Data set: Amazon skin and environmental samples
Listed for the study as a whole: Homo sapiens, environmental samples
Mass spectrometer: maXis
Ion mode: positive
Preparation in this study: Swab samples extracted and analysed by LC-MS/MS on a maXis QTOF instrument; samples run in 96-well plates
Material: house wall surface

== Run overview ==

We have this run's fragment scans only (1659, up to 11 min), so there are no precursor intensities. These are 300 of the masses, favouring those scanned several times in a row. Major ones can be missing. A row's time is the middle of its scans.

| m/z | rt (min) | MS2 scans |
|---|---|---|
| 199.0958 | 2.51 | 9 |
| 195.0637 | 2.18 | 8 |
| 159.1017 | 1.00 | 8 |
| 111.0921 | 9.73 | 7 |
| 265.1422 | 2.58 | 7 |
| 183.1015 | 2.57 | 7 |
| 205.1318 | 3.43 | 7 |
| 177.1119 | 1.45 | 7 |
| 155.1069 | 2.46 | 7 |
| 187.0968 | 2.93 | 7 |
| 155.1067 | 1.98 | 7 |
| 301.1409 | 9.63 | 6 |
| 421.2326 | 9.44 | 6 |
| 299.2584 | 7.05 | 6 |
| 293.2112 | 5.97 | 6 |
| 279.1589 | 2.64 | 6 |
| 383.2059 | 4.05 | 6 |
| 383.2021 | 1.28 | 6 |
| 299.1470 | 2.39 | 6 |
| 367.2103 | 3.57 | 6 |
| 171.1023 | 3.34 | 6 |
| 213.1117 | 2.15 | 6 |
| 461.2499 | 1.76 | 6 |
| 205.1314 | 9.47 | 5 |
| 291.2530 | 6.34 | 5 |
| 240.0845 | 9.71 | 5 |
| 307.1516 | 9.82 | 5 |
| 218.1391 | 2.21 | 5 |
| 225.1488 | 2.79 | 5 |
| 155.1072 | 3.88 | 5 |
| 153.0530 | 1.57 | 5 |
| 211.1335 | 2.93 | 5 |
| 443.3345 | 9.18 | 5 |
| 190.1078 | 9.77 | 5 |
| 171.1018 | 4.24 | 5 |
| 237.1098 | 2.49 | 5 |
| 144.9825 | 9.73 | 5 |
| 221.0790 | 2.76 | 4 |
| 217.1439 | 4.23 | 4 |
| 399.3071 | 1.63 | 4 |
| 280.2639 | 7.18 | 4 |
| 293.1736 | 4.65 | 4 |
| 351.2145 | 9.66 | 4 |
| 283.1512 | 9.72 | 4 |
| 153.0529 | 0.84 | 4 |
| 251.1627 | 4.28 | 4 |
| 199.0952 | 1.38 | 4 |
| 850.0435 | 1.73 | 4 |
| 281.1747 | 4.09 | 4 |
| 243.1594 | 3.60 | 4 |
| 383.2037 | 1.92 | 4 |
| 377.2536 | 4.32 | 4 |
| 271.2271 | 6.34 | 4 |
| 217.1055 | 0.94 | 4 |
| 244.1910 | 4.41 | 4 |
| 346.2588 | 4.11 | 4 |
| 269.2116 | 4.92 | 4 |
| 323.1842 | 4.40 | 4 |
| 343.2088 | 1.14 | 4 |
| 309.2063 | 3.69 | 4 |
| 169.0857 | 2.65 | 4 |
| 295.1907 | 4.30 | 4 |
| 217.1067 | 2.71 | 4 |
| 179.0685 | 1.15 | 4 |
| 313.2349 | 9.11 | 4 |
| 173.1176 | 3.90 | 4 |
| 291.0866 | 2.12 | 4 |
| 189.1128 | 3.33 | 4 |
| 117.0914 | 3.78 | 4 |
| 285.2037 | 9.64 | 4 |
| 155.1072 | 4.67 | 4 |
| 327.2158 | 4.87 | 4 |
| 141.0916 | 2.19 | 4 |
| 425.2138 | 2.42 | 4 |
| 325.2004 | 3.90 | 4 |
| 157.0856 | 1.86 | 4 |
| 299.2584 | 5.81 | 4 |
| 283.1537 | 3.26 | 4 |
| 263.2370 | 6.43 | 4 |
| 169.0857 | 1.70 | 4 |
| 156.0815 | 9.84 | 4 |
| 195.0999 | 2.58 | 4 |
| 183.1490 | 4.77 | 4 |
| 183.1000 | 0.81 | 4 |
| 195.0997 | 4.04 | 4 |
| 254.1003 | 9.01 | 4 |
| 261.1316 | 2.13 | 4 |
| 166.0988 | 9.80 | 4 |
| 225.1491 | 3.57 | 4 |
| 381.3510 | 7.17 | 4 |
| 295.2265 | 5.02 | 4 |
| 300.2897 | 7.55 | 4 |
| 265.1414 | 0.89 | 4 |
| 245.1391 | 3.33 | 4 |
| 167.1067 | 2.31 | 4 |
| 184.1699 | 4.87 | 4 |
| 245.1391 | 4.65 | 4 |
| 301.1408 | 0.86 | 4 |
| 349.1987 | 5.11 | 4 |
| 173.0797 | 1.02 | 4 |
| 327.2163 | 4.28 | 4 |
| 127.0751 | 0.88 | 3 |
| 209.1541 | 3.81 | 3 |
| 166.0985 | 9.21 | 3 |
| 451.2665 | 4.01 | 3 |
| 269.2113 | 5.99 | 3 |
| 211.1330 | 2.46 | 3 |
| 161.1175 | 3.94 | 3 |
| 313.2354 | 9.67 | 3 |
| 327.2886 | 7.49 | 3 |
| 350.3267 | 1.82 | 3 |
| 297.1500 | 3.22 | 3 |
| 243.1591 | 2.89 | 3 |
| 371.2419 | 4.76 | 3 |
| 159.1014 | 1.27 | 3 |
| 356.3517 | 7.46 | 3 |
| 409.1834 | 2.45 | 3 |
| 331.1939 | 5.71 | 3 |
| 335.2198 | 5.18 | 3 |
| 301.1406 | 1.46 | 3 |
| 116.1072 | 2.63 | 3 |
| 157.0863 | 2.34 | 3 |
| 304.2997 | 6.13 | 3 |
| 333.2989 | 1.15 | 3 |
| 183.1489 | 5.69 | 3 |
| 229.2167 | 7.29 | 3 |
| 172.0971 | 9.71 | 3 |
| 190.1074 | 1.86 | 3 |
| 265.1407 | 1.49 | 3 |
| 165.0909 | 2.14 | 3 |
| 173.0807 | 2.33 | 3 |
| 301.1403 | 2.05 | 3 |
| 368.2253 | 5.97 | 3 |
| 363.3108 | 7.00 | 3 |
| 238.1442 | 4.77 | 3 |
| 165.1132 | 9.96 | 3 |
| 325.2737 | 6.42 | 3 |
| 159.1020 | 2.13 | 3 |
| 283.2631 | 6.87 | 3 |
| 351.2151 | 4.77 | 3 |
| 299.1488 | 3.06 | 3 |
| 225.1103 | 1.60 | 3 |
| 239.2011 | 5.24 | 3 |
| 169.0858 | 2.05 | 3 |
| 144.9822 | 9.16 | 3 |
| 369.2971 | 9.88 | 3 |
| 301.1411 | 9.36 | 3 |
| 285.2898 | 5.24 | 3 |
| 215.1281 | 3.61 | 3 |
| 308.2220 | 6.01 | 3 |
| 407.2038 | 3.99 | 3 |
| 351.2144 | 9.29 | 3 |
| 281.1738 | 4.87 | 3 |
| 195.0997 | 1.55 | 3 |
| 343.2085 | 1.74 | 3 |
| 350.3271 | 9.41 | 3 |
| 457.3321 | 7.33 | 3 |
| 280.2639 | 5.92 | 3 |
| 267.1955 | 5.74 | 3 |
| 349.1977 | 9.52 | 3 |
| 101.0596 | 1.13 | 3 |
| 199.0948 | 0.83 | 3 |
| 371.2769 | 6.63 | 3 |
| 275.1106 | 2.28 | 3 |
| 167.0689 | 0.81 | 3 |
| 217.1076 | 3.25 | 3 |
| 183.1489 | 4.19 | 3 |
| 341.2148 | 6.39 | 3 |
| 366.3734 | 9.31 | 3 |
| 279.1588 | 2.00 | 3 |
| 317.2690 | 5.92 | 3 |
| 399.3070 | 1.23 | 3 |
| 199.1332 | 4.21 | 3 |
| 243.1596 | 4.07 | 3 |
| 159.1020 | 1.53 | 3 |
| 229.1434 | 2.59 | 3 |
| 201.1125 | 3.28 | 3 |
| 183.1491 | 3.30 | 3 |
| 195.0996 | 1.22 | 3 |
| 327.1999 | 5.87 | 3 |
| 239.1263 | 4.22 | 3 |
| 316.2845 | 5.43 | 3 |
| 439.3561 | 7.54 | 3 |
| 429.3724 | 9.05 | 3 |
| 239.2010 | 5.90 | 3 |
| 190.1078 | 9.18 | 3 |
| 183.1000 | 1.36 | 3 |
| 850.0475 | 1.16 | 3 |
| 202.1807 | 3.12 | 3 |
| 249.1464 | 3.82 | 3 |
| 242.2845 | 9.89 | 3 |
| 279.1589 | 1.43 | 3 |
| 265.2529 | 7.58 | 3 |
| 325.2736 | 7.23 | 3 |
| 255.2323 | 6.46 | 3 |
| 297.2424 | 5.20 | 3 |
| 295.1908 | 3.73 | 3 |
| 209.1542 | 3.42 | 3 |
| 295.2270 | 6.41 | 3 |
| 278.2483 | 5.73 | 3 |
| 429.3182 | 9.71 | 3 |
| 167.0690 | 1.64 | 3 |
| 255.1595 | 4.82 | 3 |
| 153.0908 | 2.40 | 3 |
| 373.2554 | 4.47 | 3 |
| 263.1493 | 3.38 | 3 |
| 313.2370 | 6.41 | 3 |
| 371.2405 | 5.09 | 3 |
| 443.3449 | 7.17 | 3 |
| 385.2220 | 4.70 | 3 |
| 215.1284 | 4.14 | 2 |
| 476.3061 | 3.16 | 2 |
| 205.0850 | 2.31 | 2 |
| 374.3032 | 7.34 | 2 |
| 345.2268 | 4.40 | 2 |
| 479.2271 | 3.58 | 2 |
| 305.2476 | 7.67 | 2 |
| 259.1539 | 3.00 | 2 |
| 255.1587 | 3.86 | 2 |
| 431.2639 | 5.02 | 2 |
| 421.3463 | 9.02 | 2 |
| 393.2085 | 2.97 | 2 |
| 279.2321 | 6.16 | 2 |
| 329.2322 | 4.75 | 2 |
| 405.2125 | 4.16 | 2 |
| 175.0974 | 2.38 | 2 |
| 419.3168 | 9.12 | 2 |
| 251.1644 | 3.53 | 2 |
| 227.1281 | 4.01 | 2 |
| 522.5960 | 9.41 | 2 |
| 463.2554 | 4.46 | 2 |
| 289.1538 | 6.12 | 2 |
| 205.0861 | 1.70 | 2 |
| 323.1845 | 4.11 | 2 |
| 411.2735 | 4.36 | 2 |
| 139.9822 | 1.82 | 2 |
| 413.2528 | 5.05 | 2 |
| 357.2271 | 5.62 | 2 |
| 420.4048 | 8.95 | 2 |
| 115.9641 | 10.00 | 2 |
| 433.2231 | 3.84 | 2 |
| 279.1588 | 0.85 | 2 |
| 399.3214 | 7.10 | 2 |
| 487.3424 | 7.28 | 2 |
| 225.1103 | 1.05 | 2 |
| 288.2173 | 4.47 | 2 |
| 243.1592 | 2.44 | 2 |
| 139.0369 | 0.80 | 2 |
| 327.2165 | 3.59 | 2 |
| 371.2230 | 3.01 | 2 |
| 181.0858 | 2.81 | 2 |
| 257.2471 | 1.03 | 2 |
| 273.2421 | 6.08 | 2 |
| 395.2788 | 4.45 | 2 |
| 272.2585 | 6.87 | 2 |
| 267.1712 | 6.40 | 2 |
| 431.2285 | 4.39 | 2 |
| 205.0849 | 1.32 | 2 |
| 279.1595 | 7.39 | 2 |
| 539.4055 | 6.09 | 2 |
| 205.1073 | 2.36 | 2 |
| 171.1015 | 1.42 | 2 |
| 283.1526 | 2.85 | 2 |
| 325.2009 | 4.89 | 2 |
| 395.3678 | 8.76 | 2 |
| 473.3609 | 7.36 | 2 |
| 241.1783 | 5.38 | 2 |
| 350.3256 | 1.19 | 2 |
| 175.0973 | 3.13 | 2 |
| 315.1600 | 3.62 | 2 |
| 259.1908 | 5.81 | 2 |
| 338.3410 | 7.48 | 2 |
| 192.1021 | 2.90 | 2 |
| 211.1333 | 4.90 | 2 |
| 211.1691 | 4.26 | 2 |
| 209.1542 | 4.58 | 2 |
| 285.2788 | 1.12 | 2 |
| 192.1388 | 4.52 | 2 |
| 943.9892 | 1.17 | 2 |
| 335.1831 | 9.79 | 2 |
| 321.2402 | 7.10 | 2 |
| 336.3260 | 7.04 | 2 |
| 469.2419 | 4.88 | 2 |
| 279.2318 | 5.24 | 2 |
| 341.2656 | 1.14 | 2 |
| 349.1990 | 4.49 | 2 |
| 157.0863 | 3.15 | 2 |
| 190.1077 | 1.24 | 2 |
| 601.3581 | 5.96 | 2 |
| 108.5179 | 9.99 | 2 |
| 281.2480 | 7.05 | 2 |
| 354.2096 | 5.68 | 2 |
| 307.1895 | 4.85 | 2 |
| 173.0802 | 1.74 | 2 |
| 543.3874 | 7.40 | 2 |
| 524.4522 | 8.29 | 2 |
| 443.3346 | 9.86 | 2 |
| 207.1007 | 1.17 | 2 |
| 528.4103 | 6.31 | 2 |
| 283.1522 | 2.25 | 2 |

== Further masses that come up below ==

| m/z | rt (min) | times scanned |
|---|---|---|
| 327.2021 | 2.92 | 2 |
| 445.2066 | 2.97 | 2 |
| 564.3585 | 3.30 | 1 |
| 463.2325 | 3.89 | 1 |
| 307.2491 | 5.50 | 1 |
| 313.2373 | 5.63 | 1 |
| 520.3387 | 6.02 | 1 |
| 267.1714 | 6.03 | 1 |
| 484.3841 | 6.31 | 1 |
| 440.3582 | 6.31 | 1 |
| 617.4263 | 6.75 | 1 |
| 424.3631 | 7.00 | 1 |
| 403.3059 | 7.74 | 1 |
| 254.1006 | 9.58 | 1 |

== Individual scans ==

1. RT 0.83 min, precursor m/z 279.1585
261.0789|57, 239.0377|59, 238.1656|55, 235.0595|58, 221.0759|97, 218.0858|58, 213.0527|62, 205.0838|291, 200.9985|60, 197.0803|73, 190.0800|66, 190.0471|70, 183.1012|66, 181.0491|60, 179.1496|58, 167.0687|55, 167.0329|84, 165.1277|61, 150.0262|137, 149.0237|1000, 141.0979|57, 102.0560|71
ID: [M+H]+ of C16H22O4; a weak lead is Dibutyl phthalate, CCCCOC(=O)c1ccccc1C(=O)OCCCC or something close to it.
Fragment ions:
149.0237 C8H5O3+
165.1277 C11H17O+
167.0329 C8H7O4+
181.0491 C9H9O4+ (loss of C7H14)
183.1012 C10H15O3+ (loss of C6H8O)
197.0803 C10H13O4+ (loss of C6H10)
Chance of each structure for C16H22O4 [M+H]+:
Dibutyl phthalate, CCCCOC(=O)c1ccccc1C(=O)OCCCC: 0.24
Diisobutyl phthalate, CC(C)COC(=O)c1ccccc1C(=O)OCC(C)C: 0.04
something else: 0.72

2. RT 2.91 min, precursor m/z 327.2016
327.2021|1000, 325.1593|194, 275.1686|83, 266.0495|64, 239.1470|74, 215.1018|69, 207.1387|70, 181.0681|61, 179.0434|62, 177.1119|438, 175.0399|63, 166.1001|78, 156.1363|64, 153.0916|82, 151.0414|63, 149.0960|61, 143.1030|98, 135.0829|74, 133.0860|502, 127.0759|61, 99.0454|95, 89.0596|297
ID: Tentatively heptaethylene glycol, OCCOCCOCCOCCOCCOCCOCCO (C14H30O8, [M+H]+).

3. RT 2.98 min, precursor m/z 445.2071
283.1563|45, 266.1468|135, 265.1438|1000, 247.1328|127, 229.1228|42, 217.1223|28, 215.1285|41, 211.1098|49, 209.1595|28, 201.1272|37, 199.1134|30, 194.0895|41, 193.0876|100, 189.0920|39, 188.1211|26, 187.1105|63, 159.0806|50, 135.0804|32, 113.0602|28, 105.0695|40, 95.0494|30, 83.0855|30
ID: Level 3: C21H32O10 | [M+H]+ | CC(C=CC1(O)C2(C)COC1(C)CC(OC1OC(CO)C(O)C(O)C1O)C2)=CC(=O)O or isomer.
Fragment ions:
95.0494 C6H7O+
105.0695 C8H9+
135.0804 C9H11O+
159.0806 C11H11O+
189.0920 C12H13O2+
201.1272 C14H17O+
217.1223 C14H17O2+
229.1228 C15H17O2+
247.1328 C15H19O3+
265.1438 C15H21O4+

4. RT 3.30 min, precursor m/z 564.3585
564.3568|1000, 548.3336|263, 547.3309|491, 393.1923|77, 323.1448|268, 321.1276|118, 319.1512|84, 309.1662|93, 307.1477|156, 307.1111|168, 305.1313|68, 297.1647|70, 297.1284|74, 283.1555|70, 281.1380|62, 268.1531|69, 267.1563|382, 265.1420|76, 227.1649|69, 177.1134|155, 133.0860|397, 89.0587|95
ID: Likely dodecaethylene glycol, OCCOCCOCCOCCOCCOCCOCCOCCOCCOCCOCCOCCO (C24H50O13, [M+NH4]+).

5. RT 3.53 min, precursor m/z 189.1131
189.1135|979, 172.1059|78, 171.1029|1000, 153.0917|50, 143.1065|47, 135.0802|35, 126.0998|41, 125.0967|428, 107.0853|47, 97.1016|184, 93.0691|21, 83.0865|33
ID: Putatively Azelaic acid (C9H16O4, [M+H]+): O=C(O)CCCCCCCC(=O)O.
Fragment ions:
83.0865 C6H11+
93.0691 C7H9+
97.1016 C7H13+ (loss of C2H4O4)
107.0853 C8H11+
125.0967 C8H13O+ (loss of CH2O2 + H2O)
135.0802 C9H11O+ (loss of 3 H2O)
143.1065 C8H15O2+ (loss of CH2O2)
153.0917 C9H13O2+ (loss of 2 H2O)
189.1135 C9H17O4+ precursor

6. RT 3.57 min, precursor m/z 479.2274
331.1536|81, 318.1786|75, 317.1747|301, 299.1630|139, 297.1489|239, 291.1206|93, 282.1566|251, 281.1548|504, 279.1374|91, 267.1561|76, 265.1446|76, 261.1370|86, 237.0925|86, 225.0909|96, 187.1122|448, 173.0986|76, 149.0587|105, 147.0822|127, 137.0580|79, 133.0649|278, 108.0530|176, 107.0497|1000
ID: [M+H]+ of C25H34O9; a weak lead is OCC1OC(OC(CCc2ccc(O)cc2)CC(O)CCc2ccc(O)cc2)C(O)C(O)C1O or something close to it.
Fragment ions:
107.0497 C7H7O+
133.0649 C9H9O+
149.0587 C9H9O2+
187.1122 C13H15O+
225.0909 C15H13O2+
237.0925 C16H13O2+
265.1446 C15H21O4+
281.1548 C19H21O2+
297.1489 C19H21O3+
299.1630 C19H23O3+
317.1747 C19H25O4+
331.1536 C19H23O5+
Chance of each structure for C25H34O9 [M+H]+:
OCC1OC(OC(CCc2ccc(O)cc2)CC(O)CCc2ccc(O)cc2)C(O)C(O)C1O: 0.32
OCC1OC(OC(CCc2ccc(O)cc2)C(O)CCCc2ccc(O)cc2)C(O)C(O)C1O: 0.04
something else: 0.64

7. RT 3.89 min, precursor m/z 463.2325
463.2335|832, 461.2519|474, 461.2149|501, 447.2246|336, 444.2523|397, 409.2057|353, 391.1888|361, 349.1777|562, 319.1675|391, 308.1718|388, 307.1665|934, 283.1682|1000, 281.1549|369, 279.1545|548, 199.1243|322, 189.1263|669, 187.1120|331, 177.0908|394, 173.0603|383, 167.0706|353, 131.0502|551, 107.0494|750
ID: [M+H]+ of C25H34O8; a weak lead is OCC1OC(OC(CCCCc2ccc(O)cc2)CCc2ccc(O)cc2)C(O)C(O)C1O or something close to it.

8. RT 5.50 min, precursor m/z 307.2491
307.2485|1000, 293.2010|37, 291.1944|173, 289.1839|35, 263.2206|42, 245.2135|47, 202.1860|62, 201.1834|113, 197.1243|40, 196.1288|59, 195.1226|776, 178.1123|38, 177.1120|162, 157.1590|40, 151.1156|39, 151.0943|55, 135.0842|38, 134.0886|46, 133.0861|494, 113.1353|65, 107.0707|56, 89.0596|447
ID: Tentatively CCCCCCCCOCCOCCOCCOCCO (C16H34O5, [M+H]+).
Fragment ions:
89.0596 C4H9O2+
107.0707 C4H11O3+
133.0861 C6H13O3+
157.1590 C10H21O+
177.1120 C8H17O4+
195.1226 C8H19O5+
263.2206 C14H31O4+ (loss of C2H4O)
307.2485 C16H35O5+ precursor
Chance of each structure for C16H34O5 [M+H]+:
CCCCCCCCOCCOCCOCCOCCO: 0.55
something else: 0.45

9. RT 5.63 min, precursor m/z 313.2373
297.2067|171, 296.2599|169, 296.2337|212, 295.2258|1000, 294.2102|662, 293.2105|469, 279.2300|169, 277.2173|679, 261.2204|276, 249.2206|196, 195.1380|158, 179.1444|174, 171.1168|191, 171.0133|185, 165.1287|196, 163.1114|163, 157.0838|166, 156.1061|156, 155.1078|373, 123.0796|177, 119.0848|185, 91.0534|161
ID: Probably FA 18:2;O2, C18H32O4, as [M+H]+.

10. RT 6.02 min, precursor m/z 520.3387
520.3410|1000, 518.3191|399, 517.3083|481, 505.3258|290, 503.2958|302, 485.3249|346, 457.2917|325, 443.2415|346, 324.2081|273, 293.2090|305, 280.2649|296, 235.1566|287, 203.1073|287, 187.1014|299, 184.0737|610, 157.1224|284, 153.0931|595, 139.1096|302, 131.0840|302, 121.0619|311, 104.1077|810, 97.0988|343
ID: Fragments are those of a lysophosphatidylcholine. Mass fits LPC 18:2, C26H50NO7P, as [M+H]+. The chain is known only by its carbons and double bonds.
Fragment ions:
104.1077 C5H14NO+
157.1224 C9H17O2+
184.0737 C5H15NO4P+
203.1073 C13H15O2+
235.1566 C14H21NO2+•
280.2649 C18H34NO+
485.3249 C26H48NO5P+•
520.3410 C26H51NO7P+ precursor

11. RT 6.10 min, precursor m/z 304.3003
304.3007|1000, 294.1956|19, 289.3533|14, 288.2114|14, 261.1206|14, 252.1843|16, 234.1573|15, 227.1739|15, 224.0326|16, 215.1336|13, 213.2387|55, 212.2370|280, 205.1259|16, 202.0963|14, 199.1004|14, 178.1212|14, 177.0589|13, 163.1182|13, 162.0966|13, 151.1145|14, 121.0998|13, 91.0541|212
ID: Likely Benzododecinium, CCCCCCCCCCCC[N+](C)(C)Cc1ccccc1 or a close isomer (C21H38N, [M]+). A better scan would help confirm this.
Fragment ions:
91.0541 C7H7+
212.2370 C14H30N+ (loss of C7H8)
304.3007 C21H38N+ precursor

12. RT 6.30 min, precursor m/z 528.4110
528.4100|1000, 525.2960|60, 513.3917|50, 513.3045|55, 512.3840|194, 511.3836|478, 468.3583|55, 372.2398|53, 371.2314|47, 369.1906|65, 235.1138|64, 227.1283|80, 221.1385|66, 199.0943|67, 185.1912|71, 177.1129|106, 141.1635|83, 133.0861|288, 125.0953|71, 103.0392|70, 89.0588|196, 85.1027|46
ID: [M+NH4]+ of C26H54O9; a weak lead is CCCCCCCCCCOCCOCCOCCOCCOCCOCCOCCOCCO or something close to it.
Fragment ions:
89.0588 C4H9O2+
103.0392 C4H7O3+
125.0953 C8H13O+
133.0861 C6H13O3+
141.1635 C10H21+
177.1129 C8H17O4+
185.1912 C12H25O+
221.1385 C10H21O5+
227.1283 C12H19O4+
511.3836 C26H55O9+ (loss of NH3)
528.4100 C26H58NO9+ precursor

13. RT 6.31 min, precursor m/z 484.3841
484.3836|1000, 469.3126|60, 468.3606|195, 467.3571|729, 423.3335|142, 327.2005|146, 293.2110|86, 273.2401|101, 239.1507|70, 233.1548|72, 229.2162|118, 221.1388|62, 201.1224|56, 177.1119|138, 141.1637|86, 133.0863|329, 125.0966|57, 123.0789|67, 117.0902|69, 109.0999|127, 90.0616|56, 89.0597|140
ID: [M+NH4]+ of C24H50O8; a weak lead is CCCCCCCCCCOCCOCCOCCOCCOCCOCCOCCO or something close to it. Class: Organooxygen compounds.
Fragment ions:
89.0597 C4H9O2+
117.0902 C6H13O2+
125.0966 C8H13O+
133.0863 C6H13O3+
141.1637 C10H21+
177.1119 C8H17O4+
221.1388 C10H21O5+
229.2162 C14H29O2+
233.1548 C15H21O2+
327.2005 C14H31O8+
423.3335 C22H47O7+ (loss of C2H7NO)
467.3571 C24H51O8+ (loss of NH3)
484.3836 C24H54NO8+ precursor

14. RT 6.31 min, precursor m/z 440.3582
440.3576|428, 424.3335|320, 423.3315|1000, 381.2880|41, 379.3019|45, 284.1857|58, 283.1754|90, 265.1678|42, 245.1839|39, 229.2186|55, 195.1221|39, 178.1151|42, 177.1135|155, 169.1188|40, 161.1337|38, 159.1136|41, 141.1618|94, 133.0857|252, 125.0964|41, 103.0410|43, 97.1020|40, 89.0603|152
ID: [M+NH4]+ of C22H46O7; a weak lead is CCCCCCCCCCOCCOCCOCCOCCOCCOCCO or something close to it. A better scan would help confirm this.
Fragment ions:
89.0603 C4H9O2+
97.1020 C7H13+
125.0964 C8H13O+
133.0857 C6H13O3+
283.1754 C12H27O7+
423.3315 C22H47O7+ (loss of NH3)
440.3576 C22H50NO7+ precursor

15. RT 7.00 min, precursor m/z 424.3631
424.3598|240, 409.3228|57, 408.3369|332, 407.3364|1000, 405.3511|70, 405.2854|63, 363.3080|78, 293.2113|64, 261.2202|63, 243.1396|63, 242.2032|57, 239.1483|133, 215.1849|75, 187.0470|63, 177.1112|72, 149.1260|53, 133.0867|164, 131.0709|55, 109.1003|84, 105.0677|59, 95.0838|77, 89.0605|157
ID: Likely Laureth-5, CCCCCCCCCCCCOCCOCCOCCOCCOCCO or a close isomer (C22H46O6, [M+NH4]+).
Fragment ions:
109.1003 C8H13+
131.0709 C6H11O3+
239.1483 C10H23O6+
407.3364 C22H47O6+ (loss of NH3)
424.3598 C22H50NO6+ precursor

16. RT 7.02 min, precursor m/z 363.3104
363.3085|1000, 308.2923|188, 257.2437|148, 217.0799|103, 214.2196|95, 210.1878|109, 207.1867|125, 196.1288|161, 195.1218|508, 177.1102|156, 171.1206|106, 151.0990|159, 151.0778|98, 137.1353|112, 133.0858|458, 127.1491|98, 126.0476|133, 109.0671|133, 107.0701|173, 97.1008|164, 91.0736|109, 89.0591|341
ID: [M+H]+ of C20H42O5; a weak lead is 3,6,9,12-Tetraoxatetracosan-1-ol, CCCCCCCCCCCCOCCOCCOCCOCCO or something close to it.

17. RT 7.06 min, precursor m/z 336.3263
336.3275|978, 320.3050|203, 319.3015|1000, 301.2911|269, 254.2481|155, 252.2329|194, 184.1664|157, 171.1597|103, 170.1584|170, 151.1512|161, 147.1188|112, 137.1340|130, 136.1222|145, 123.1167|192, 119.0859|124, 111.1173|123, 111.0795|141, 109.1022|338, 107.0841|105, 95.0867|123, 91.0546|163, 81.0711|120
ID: Tentatively the lipid FA 22:2 amide (C22H41NO, [M+H]+).
Fragment ions:
91.0546 C7H7+
109.1022 C8H13+
111.0795 C7H11O+
111.1173 C8H15+
119.0859 C9H11+
123.1167 C9H15+
252.2329 C16H30NO+ (loss of C6H12)
254.2481 C16H32NO+ (loss of C6H10)
319.3015 C22H39O+ (loss of NH3)
336.3275 C22H42NO+ precursor

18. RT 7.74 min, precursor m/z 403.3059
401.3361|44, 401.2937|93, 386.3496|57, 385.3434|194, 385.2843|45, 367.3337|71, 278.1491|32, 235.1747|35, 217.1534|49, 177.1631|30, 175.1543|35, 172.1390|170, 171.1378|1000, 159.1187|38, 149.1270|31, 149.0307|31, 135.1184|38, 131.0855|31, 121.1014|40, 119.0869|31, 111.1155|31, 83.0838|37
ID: [M+H]+ of C22H42O6; a weak lead is Triethylene glycol bis(2-ethylhexanoate), CCCCC(CC)C(=O)OCCOCCOCCOC(=O)C(CC)CCCC or something close to it. A better scan would help confirm this.
Fragment ions:
171.1378 C10H19O2+
Chance of each structure for C22H42O6 [M+H]+:
Triethylene glycol bis(2-ethylhexanoate), CCCCC(CC)C(=O)OCCOCCOCCOC(=O)C(CC)CCCC: 0.35
2-[2-(2-octanoyloxyethoxy)ethoxy]ethyl octanoate, CCCCCCCC(=O)OCCOCCOCCOC(=O)CCCCCCC: 0.05
something else: 0.60

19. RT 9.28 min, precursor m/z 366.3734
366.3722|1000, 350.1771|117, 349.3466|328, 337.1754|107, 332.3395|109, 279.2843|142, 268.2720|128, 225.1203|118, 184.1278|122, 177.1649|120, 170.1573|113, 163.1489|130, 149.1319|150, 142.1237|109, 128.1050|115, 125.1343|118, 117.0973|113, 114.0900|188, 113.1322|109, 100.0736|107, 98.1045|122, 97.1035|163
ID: Tentatively the lipid FA 24:1 amide (C24H47NO, [M+H]+).

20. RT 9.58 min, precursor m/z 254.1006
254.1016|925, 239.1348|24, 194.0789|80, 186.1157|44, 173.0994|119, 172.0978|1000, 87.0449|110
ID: Tentatively 2-[acetyl(2-acetyloxyethyl)amino]ethyl acetate, CC(=O)OCCN(CCOC(C)=O)C(C)=O (C10H17NO5, [M+Na]+). A better scan would help confirm this.
Fragment ions:
87.0449 C4H7O2+
172.0978 C8H14NO3+ (loss of C2H3NaO2)
194.0789 C8H13NNaO3+ (loss of C2H4O2)
254.1016 C10H17NNaO5+ precursor
Chance of each structure for C10H17NO5 [M+Na]+:
2-[acetyl(2-acetyloxyethyl)amino]ethyl acetate, CC(=O)OCCN(CCOC(C)=O)C(C)=O: 0.54
something else: 0.46

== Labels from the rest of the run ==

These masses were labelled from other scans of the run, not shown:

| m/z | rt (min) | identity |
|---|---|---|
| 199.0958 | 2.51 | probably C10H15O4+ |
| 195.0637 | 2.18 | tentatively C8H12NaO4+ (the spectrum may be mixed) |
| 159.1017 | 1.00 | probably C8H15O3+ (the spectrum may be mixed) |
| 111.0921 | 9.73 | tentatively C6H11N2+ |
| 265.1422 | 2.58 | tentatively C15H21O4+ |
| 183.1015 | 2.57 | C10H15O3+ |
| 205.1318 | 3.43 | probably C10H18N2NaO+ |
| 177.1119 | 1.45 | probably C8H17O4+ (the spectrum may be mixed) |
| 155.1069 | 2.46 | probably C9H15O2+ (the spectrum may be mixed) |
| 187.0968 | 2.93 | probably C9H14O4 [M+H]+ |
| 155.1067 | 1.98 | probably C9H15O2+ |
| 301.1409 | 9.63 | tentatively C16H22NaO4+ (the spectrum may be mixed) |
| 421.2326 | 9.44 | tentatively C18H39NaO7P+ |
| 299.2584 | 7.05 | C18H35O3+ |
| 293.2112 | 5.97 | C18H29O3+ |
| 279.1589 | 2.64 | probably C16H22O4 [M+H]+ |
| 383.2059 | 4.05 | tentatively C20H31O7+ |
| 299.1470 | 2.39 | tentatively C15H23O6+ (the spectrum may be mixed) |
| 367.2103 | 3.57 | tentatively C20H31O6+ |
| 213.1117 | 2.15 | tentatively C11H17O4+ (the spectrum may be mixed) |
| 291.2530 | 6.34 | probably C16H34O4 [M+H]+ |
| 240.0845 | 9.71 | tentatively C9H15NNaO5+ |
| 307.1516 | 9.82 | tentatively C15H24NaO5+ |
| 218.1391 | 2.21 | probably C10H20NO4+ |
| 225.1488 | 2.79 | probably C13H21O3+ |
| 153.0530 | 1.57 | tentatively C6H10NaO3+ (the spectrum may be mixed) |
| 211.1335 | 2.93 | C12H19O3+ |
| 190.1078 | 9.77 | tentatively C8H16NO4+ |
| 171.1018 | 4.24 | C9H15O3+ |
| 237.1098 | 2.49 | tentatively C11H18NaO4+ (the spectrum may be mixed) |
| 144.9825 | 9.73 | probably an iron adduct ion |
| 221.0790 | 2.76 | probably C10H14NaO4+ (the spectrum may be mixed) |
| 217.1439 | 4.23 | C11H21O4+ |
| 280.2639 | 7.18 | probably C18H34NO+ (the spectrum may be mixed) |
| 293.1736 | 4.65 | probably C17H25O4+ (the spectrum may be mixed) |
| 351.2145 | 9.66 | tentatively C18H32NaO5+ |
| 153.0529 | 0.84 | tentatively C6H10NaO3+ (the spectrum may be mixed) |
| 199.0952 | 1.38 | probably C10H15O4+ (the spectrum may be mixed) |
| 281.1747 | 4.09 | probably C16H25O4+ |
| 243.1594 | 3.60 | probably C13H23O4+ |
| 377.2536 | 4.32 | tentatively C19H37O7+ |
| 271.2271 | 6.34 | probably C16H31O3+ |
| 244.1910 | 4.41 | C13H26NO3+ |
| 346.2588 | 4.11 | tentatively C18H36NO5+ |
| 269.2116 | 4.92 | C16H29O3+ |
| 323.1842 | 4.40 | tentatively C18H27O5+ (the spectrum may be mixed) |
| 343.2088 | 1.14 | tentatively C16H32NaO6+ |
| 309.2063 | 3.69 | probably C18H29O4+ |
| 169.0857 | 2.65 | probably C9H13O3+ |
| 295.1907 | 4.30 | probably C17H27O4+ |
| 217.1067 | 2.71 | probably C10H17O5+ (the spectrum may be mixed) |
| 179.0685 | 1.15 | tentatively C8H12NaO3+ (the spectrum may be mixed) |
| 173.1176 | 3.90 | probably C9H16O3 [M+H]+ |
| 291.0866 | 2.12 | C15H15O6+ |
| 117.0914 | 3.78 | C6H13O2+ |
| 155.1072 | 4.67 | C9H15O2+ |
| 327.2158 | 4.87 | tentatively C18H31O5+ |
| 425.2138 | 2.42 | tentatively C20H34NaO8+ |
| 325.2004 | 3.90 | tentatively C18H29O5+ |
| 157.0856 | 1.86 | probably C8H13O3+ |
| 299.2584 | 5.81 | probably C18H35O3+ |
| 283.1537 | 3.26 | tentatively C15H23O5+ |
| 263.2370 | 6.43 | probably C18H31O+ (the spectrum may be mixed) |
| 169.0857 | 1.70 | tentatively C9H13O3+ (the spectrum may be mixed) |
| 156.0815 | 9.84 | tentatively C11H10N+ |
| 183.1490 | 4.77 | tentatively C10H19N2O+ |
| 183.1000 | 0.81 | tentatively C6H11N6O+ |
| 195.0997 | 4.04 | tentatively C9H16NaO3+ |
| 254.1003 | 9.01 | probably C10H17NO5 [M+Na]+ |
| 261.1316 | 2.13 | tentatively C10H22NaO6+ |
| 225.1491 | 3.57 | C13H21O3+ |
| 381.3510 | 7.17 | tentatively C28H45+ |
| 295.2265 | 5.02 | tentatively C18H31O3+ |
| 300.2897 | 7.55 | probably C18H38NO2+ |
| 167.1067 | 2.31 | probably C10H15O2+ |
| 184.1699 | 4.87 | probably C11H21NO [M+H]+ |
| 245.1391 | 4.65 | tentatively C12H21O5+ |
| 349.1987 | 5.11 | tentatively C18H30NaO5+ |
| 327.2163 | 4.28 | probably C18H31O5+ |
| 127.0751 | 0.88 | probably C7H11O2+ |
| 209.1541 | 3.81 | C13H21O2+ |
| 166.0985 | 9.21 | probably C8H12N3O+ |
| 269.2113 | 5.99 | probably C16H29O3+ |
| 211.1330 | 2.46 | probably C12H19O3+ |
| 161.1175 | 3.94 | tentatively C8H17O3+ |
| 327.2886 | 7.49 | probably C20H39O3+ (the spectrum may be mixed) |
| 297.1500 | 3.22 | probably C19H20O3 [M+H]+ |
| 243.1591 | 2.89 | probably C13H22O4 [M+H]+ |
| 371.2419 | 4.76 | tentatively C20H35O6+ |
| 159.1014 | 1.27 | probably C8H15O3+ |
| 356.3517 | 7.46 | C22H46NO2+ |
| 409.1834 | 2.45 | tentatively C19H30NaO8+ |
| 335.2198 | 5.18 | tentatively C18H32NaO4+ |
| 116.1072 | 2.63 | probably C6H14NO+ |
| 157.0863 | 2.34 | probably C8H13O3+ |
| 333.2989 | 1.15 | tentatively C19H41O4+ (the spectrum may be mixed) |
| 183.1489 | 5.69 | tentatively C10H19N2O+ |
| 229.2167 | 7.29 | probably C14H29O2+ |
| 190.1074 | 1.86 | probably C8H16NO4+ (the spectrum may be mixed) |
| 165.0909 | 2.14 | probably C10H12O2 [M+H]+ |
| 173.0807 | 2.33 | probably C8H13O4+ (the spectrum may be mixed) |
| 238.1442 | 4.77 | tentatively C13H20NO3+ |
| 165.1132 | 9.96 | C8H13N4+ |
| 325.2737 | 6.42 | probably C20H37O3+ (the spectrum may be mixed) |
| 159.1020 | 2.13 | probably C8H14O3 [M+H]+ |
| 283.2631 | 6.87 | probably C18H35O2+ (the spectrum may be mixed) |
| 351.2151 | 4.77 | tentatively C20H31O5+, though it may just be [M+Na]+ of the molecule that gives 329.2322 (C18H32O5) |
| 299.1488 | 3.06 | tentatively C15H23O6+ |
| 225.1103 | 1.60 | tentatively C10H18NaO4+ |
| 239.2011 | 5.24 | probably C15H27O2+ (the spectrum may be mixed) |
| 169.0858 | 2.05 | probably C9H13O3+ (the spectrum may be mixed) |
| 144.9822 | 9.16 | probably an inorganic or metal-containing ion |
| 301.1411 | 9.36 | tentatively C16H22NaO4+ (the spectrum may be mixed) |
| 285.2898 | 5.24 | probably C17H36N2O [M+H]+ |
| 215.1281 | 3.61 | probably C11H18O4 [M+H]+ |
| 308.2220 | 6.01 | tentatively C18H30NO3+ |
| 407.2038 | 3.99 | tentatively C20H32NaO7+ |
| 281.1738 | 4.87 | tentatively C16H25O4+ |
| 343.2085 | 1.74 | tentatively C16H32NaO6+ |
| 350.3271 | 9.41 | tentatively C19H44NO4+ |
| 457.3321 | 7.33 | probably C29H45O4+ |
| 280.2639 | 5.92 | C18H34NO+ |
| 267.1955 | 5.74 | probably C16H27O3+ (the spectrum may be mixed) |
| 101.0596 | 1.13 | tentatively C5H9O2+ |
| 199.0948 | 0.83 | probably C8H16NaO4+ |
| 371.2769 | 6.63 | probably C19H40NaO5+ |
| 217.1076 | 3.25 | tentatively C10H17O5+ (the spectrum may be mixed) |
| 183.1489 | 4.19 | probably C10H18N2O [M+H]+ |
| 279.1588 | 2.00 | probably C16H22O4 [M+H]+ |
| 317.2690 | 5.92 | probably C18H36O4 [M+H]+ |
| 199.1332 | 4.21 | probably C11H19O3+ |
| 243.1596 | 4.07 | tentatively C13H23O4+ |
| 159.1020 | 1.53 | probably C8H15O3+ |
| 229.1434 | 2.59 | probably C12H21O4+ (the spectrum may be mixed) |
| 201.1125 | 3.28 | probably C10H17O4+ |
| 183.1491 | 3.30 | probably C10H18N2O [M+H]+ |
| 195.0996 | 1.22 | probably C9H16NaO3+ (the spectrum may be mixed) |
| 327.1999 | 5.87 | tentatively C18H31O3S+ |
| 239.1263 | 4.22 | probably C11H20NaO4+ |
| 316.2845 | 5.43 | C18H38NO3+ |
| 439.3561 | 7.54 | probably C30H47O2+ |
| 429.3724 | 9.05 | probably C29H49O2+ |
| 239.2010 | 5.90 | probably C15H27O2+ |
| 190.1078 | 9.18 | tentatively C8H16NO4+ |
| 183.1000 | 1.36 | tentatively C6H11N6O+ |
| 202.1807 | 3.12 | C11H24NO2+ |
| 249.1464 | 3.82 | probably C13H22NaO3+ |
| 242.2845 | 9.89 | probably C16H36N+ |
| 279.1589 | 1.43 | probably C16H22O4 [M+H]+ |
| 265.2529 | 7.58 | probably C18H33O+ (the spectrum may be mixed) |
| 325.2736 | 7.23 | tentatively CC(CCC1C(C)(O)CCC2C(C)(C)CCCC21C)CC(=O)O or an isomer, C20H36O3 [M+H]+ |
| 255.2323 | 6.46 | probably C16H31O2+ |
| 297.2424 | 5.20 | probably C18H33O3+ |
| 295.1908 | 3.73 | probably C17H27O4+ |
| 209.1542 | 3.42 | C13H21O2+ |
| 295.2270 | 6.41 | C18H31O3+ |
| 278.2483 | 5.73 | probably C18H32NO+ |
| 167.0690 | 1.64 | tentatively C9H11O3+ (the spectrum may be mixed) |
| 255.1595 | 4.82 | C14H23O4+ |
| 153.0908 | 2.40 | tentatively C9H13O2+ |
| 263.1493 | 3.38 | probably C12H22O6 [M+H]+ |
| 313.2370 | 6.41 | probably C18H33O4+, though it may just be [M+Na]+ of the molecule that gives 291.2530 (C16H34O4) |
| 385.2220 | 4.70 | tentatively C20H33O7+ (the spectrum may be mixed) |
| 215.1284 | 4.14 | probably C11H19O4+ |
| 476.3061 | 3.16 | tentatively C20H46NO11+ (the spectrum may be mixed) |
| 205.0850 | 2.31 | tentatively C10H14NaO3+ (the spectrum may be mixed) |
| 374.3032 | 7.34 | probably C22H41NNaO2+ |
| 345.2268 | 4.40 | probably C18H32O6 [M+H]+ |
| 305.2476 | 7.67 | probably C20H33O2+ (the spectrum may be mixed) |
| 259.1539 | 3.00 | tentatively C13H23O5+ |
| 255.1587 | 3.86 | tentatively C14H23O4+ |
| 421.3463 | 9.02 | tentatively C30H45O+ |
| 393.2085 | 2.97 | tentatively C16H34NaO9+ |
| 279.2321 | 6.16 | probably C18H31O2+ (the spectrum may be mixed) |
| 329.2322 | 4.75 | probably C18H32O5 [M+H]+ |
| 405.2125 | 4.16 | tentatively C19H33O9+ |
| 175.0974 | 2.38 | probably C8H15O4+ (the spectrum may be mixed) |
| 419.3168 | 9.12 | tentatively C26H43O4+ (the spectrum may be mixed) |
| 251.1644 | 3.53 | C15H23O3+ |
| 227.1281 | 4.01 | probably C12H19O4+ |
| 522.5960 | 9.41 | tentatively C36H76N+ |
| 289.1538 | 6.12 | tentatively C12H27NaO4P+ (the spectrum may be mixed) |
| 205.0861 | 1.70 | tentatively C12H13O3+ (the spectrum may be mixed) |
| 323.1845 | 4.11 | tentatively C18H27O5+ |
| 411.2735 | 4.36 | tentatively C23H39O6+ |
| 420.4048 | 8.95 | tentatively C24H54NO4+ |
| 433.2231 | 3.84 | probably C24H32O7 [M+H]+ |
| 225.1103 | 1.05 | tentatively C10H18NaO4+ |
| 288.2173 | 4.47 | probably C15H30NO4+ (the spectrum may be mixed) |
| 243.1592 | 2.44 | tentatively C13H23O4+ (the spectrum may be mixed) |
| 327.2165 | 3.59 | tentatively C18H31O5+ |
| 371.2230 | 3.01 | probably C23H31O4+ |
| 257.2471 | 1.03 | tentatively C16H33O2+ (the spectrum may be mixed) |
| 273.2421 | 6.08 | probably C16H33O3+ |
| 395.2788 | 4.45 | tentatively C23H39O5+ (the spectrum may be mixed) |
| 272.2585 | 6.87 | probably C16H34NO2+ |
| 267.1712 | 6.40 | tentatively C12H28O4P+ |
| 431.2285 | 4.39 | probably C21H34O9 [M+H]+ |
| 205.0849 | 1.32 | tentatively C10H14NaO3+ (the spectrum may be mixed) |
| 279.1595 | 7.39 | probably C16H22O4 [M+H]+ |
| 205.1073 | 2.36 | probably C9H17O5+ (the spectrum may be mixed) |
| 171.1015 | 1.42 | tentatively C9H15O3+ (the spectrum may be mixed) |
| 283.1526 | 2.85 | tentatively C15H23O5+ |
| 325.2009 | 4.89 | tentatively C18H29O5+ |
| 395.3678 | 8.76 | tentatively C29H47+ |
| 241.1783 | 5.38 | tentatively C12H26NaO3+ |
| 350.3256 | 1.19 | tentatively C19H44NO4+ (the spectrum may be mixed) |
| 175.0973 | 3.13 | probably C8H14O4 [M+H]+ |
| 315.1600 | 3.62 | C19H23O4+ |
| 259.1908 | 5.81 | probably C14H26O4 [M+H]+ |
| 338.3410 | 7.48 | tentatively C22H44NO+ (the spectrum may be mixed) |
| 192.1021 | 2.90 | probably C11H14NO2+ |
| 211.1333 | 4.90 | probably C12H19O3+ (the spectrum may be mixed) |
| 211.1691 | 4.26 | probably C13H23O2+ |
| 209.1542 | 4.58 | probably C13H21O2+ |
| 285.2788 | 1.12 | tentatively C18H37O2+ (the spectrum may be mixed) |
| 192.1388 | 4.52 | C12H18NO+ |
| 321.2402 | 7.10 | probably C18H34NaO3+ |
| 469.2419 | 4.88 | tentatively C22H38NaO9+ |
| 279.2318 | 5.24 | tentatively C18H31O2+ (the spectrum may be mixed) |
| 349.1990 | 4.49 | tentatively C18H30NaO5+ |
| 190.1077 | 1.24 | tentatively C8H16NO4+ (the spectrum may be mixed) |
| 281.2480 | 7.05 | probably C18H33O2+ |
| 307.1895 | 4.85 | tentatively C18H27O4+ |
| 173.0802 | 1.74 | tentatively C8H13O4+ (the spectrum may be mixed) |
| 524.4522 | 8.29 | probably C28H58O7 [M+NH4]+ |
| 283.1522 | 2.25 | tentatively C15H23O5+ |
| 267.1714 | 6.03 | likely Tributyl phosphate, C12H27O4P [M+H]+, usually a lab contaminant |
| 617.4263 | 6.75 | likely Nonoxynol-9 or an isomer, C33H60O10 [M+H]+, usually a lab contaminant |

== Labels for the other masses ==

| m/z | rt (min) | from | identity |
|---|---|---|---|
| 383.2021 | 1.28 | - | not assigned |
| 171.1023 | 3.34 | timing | probably [M+H-H2O]+ of the molecule that gives 189.1128 (putatively Azelaic acid) |
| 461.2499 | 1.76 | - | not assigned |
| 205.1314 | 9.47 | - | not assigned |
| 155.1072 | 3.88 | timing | probably [M+H-H2O]+ of the molecule that gives 173.1176 (C9H16O3) |
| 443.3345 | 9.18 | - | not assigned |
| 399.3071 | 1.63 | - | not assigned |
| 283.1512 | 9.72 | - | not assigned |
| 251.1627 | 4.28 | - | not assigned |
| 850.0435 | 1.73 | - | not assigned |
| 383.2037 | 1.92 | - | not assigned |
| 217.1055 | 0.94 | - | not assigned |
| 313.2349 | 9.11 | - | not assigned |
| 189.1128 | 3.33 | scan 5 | putatively Azelaic acid, C9H16O4 [M+H]+ |
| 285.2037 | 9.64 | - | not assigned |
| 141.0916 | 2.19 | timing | probably [M+H-H2O]+ of the molecule that gives 159.1020 (C8H14O3) |
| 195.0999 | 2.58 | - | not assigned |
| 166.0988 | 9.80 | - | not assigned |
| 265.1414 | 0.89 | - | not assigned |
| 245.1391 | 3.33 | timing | probably [M+H-H2O]+ of the molecule that gives 263.1493 (C12H22O6) |
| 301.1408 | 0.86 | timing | probably [M+Na]+ of the molecule that gives 279.1588 (tentatively Dibutyl phthalate or an isomer), usually a lab contaminant |
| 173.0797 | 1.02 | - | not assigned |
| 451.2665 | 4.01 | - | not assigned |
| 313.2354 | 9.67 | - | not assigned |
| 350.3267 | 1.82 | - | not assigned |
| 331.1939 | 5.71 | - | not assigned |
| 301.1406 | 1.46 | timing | probably [M+Na]+ of the molecule that gives 279.1589 (C16H22O4) |
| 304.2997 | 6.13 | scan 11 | likely Benzododecinium or an isomer, C21H38N [M]+, usually a lab contaminant |
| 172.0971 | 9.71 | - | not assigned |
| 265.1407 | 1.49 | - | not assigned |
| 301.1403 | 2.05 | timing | probably [M+Na]+ of the molecule that gives 279.1588 (C16H22O4) |
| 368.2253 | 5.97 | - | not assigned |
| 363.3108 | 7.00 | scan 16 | tentatively 3,6,9,12-Tetraoxatetracosan-1-ol or an isomer, C20H42O5 [M+H]+, usually a lab contaminant |
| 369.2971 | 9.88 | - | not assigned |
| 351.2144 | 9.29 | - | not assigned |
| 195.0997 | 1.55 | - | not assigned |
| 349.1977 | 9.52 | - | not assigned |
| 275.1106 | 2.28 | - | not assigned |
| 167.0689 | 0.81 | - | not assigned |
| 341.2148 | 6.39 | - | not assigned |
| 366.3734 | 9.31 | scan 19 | tentatively FA 24:1 amide, C24H47NO [M+H]+, usually a lab contaminant |
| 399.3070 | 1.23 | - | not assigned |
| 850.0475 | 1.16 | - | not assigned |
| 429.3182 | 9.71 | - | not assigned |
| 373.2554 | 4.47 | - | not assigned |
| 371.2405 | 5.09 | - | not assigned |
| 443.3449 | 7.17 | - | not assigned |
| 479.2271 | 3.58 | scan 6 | tentatively OCC1OC(OC(CCc2ccc(O)cc2)CC(O)CCc2ccc(O)cc2)C(O)C(O)C1O or an isomer, C25H34O9 [M+H]+ |
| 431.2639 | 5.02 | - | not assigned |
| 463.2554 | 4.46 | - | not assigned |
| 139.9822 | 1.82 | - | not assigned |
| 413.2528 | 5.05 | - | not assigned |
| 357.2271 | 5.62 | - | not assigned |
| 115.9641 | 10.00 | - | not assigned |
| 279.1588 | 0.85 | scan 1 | tentatively Dibutyl phthalate or an isomer, C16H22O4 [M+H]+, usually a lab contaminant |
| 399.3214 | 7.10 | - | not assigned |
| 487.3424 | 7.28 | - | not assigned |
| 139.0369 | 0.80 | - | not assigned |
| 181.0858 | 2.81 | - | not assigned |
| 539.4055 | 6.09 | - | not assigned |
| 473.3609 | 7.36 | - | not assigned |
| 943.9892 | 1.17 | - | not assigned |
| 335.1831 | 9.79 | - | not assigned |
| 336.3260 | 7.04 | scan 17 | tentatively FA 22:2 amide, C22H41NO [M+H]+, usually a lab contaminant |
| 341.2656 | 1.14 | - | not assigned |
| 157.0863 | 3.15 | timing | probably [M+H-H2O]+ of the molecule that gives 175.0973 (C8H14O4) |
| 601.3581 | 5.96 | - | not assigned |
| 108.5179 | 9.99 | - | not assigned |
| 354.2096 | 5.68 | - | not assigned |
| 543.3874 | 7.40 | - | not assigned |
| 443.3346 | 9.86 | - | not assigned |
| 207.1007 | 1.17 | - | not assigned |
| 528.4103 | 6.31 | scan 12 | tentatively CCCCCCCCCCOCCOCCOCCOCCOCCOCCOCCOCCO or an isomer, C26H54O9 [M+NH4]+, usually a lab contaminant |
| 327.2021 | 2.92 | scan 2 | tentatively heptaethylene glycol, C14H30O8 [M+H]+, usually a lab contaminant |
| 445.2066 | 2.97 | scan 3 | tentatively CC(C=CC1(O)C2(C)COC1(C)CC(OC1OC(CO)C(O)C(O)C1O)C2)=CC(=O)O or an isomer, C21H32O10 [M+H]+ |
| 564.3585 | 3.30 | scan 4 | likely dodecaethylene glycol, C24H50O13 [M+NH4]+, usually a lab contaminant |
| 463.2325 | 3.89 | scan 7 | tentatively OCC1OC(OC(CCCCc2ccc(O)cc2)CCc2ccc(O)cc2)C(O)C(O)C1O or an isomer, C25H34O8 [M+H]+ |
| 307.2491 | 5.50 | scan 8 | tentatively CCCCCCCCOCCOCCOCCOCCO, C16H34O5 [M+H]+, usually a lab contaminant |
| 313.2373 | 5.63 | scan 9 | likely FA 18:2;O2, C18H32O4 [M+H]+ |
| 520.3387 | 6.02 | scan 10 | LPC 18:2, C26H50NO7P [M+H]+ |
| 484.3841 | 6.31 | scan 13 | tentatively CCCCCCCCCCOCCOCCOCCOCCOCCOCCOCCO or an isomer, C24H50O8 [M+NH4]+, usually a lab contaminant |
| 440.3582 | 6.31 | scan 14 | tentatively CCCCCCCCCCOCCOCCOCCOCCOCCOCCO or an isomer, C22H46O7 [M+NH4]+, usually a lab contaminant |
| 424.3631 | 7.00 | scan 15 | likely Laureth-5 or an isomer, C22H46O6 [M+NH4]+, usually a lab contaminant |
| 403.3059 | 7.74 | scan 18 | tentatively Triethylene glycol bis(2-ethylhexanoate) or an isomer, C22H42O6 [M+H]+, usually a lab contaminant |
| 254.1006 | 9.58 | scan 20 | tentatively 2-[acetyl(2-acetyloxyethyl)amino]ethyl acetate, C10H17NO5 [M+Na]+, usually a lab contaminant |

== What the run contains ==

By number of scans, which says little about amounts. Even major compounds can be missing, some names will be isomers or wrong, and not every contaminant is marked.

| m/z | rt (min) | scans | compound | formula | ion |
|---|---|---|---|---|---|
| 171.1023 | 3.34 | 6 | putatively Azelaic acid | C9H16O4 | probably [M+H-H2O]+ |
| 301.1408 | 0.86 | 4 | tentatively Dibutyl phthalate or an isomer, usually a lab contaminant | C16H22O4 | probably [M+Na]+ |
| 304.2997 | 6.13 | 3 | likely Benzododecinium or an isomer, usually a lab contaminant | C21H38N | [M]+ |
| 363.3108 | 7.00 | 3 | tentatively 3,6,9,12-Tetraoxatetracosan-1-ol or an isomer, usually a lab contaminant | C20H42O5 | [M+H]+ |
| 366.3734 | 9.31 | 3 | tentatively FA 24:1 amide, usually a lab contaminant | C24H47NO | [M+H]+ |
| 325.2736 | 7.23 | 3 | tentatively CC(CCC1C(C)(O)CCC2C(C)(C)CCCC21C)CC(=O)O or an isomer | C20H36O3 | [M+H]+ |
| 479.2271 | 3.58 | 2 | tentatively OCC1OC(OC(CCc2ccc(O)cc2)CC(O)CCc2ccc(O)cc2)C(O)C(O)C1O or an isomer | C25H34O9 | [M+H]+ |
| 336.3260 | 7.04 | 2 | tentatively FA 22:2 amide, usually a lab contaminant | C22H41NO | [M+H]+ |
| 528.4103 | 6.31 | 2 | tentatively CCCCCCCCCCOCCOCCOCCOCCOCCOCCOCCOCCO or an isomer, usually a lab contaminant | C26H54O9 | [M+NH4]+ |
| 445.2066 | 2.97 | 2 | tentatively CC(C=CC1(O)C2(C)COC1(C)CC(OC1OC(CO)C(O)C(O)C1O)C2)=CC(=O)O or an isomer | C21H32O10 | [M+H]+ |
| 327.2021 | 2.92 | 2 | tentatively heptaethylene glycol, usually a lab contaminant | C14H30O8 | [M+H]+ |
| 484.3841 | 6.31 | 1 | tentatively CCCCCCCCCCOCCOCCOCCOCCOCCOCCOCCO or an isomer, usually a lab contaminant | C24H50O8 | [M+NH4]+ |
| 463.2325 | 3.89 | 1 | tentatively OCC1OC(OC(CCCCc2ccc(O)cc2)CCc2ccc(O)cc2)C(O)C(O)C1O or an isomer | C25H34O8 | [M+H]+ |
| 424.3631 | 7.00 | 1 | likely Laureth-5 or an isomer, usually a lab contaminant | C22H46O6 | [M+NH4]+ |
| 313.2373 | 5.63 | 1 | likely FA 18:2;O2 | C18H32O4 | [M+H]+ |
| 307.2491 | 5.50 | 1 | tentatively CCCCCCCCOCCOCCOCCOCCO, usually a lab contaminant | C16H34O5 | [M+H]+ |
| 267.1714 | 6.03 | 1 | likely Tributyl phosphate, usually a lab contaminant | C12H27O4P | [M+H]+ |
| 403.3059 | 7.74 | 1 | tentatively Triethylene glycol bis(2-ethylhexanoate) or an isomer, usually a lab contaminant | C22H42O6 | [M+H]+ |
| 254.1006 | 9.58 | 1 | tentatively 2-[acetyl(2-acetyloxyethyl)amino]ethyl acetate, usually a lab contaminant | C10H17NO5 | [M+Na]+ |
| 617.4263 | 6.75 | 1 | likely Nonoxynol-9 or an isomer, usually a lab contaminant | C33H60O10 | [M+H]+ |
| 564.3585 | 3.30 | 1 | likely dodecaethylene glycol, usually a lab contaminant | C24H50O13 | [M+NH4]+ |
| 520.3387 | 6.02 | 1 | LPC 18:2 | C26H50NO7P | [M+H]+ |
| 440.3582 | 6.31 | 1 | tentatively CCCCCCCCCCOCCOCCOCCOCCOCCOCCO or an isomer, usually a lab contaminant | C22H46O7 | [M+NH4]+ |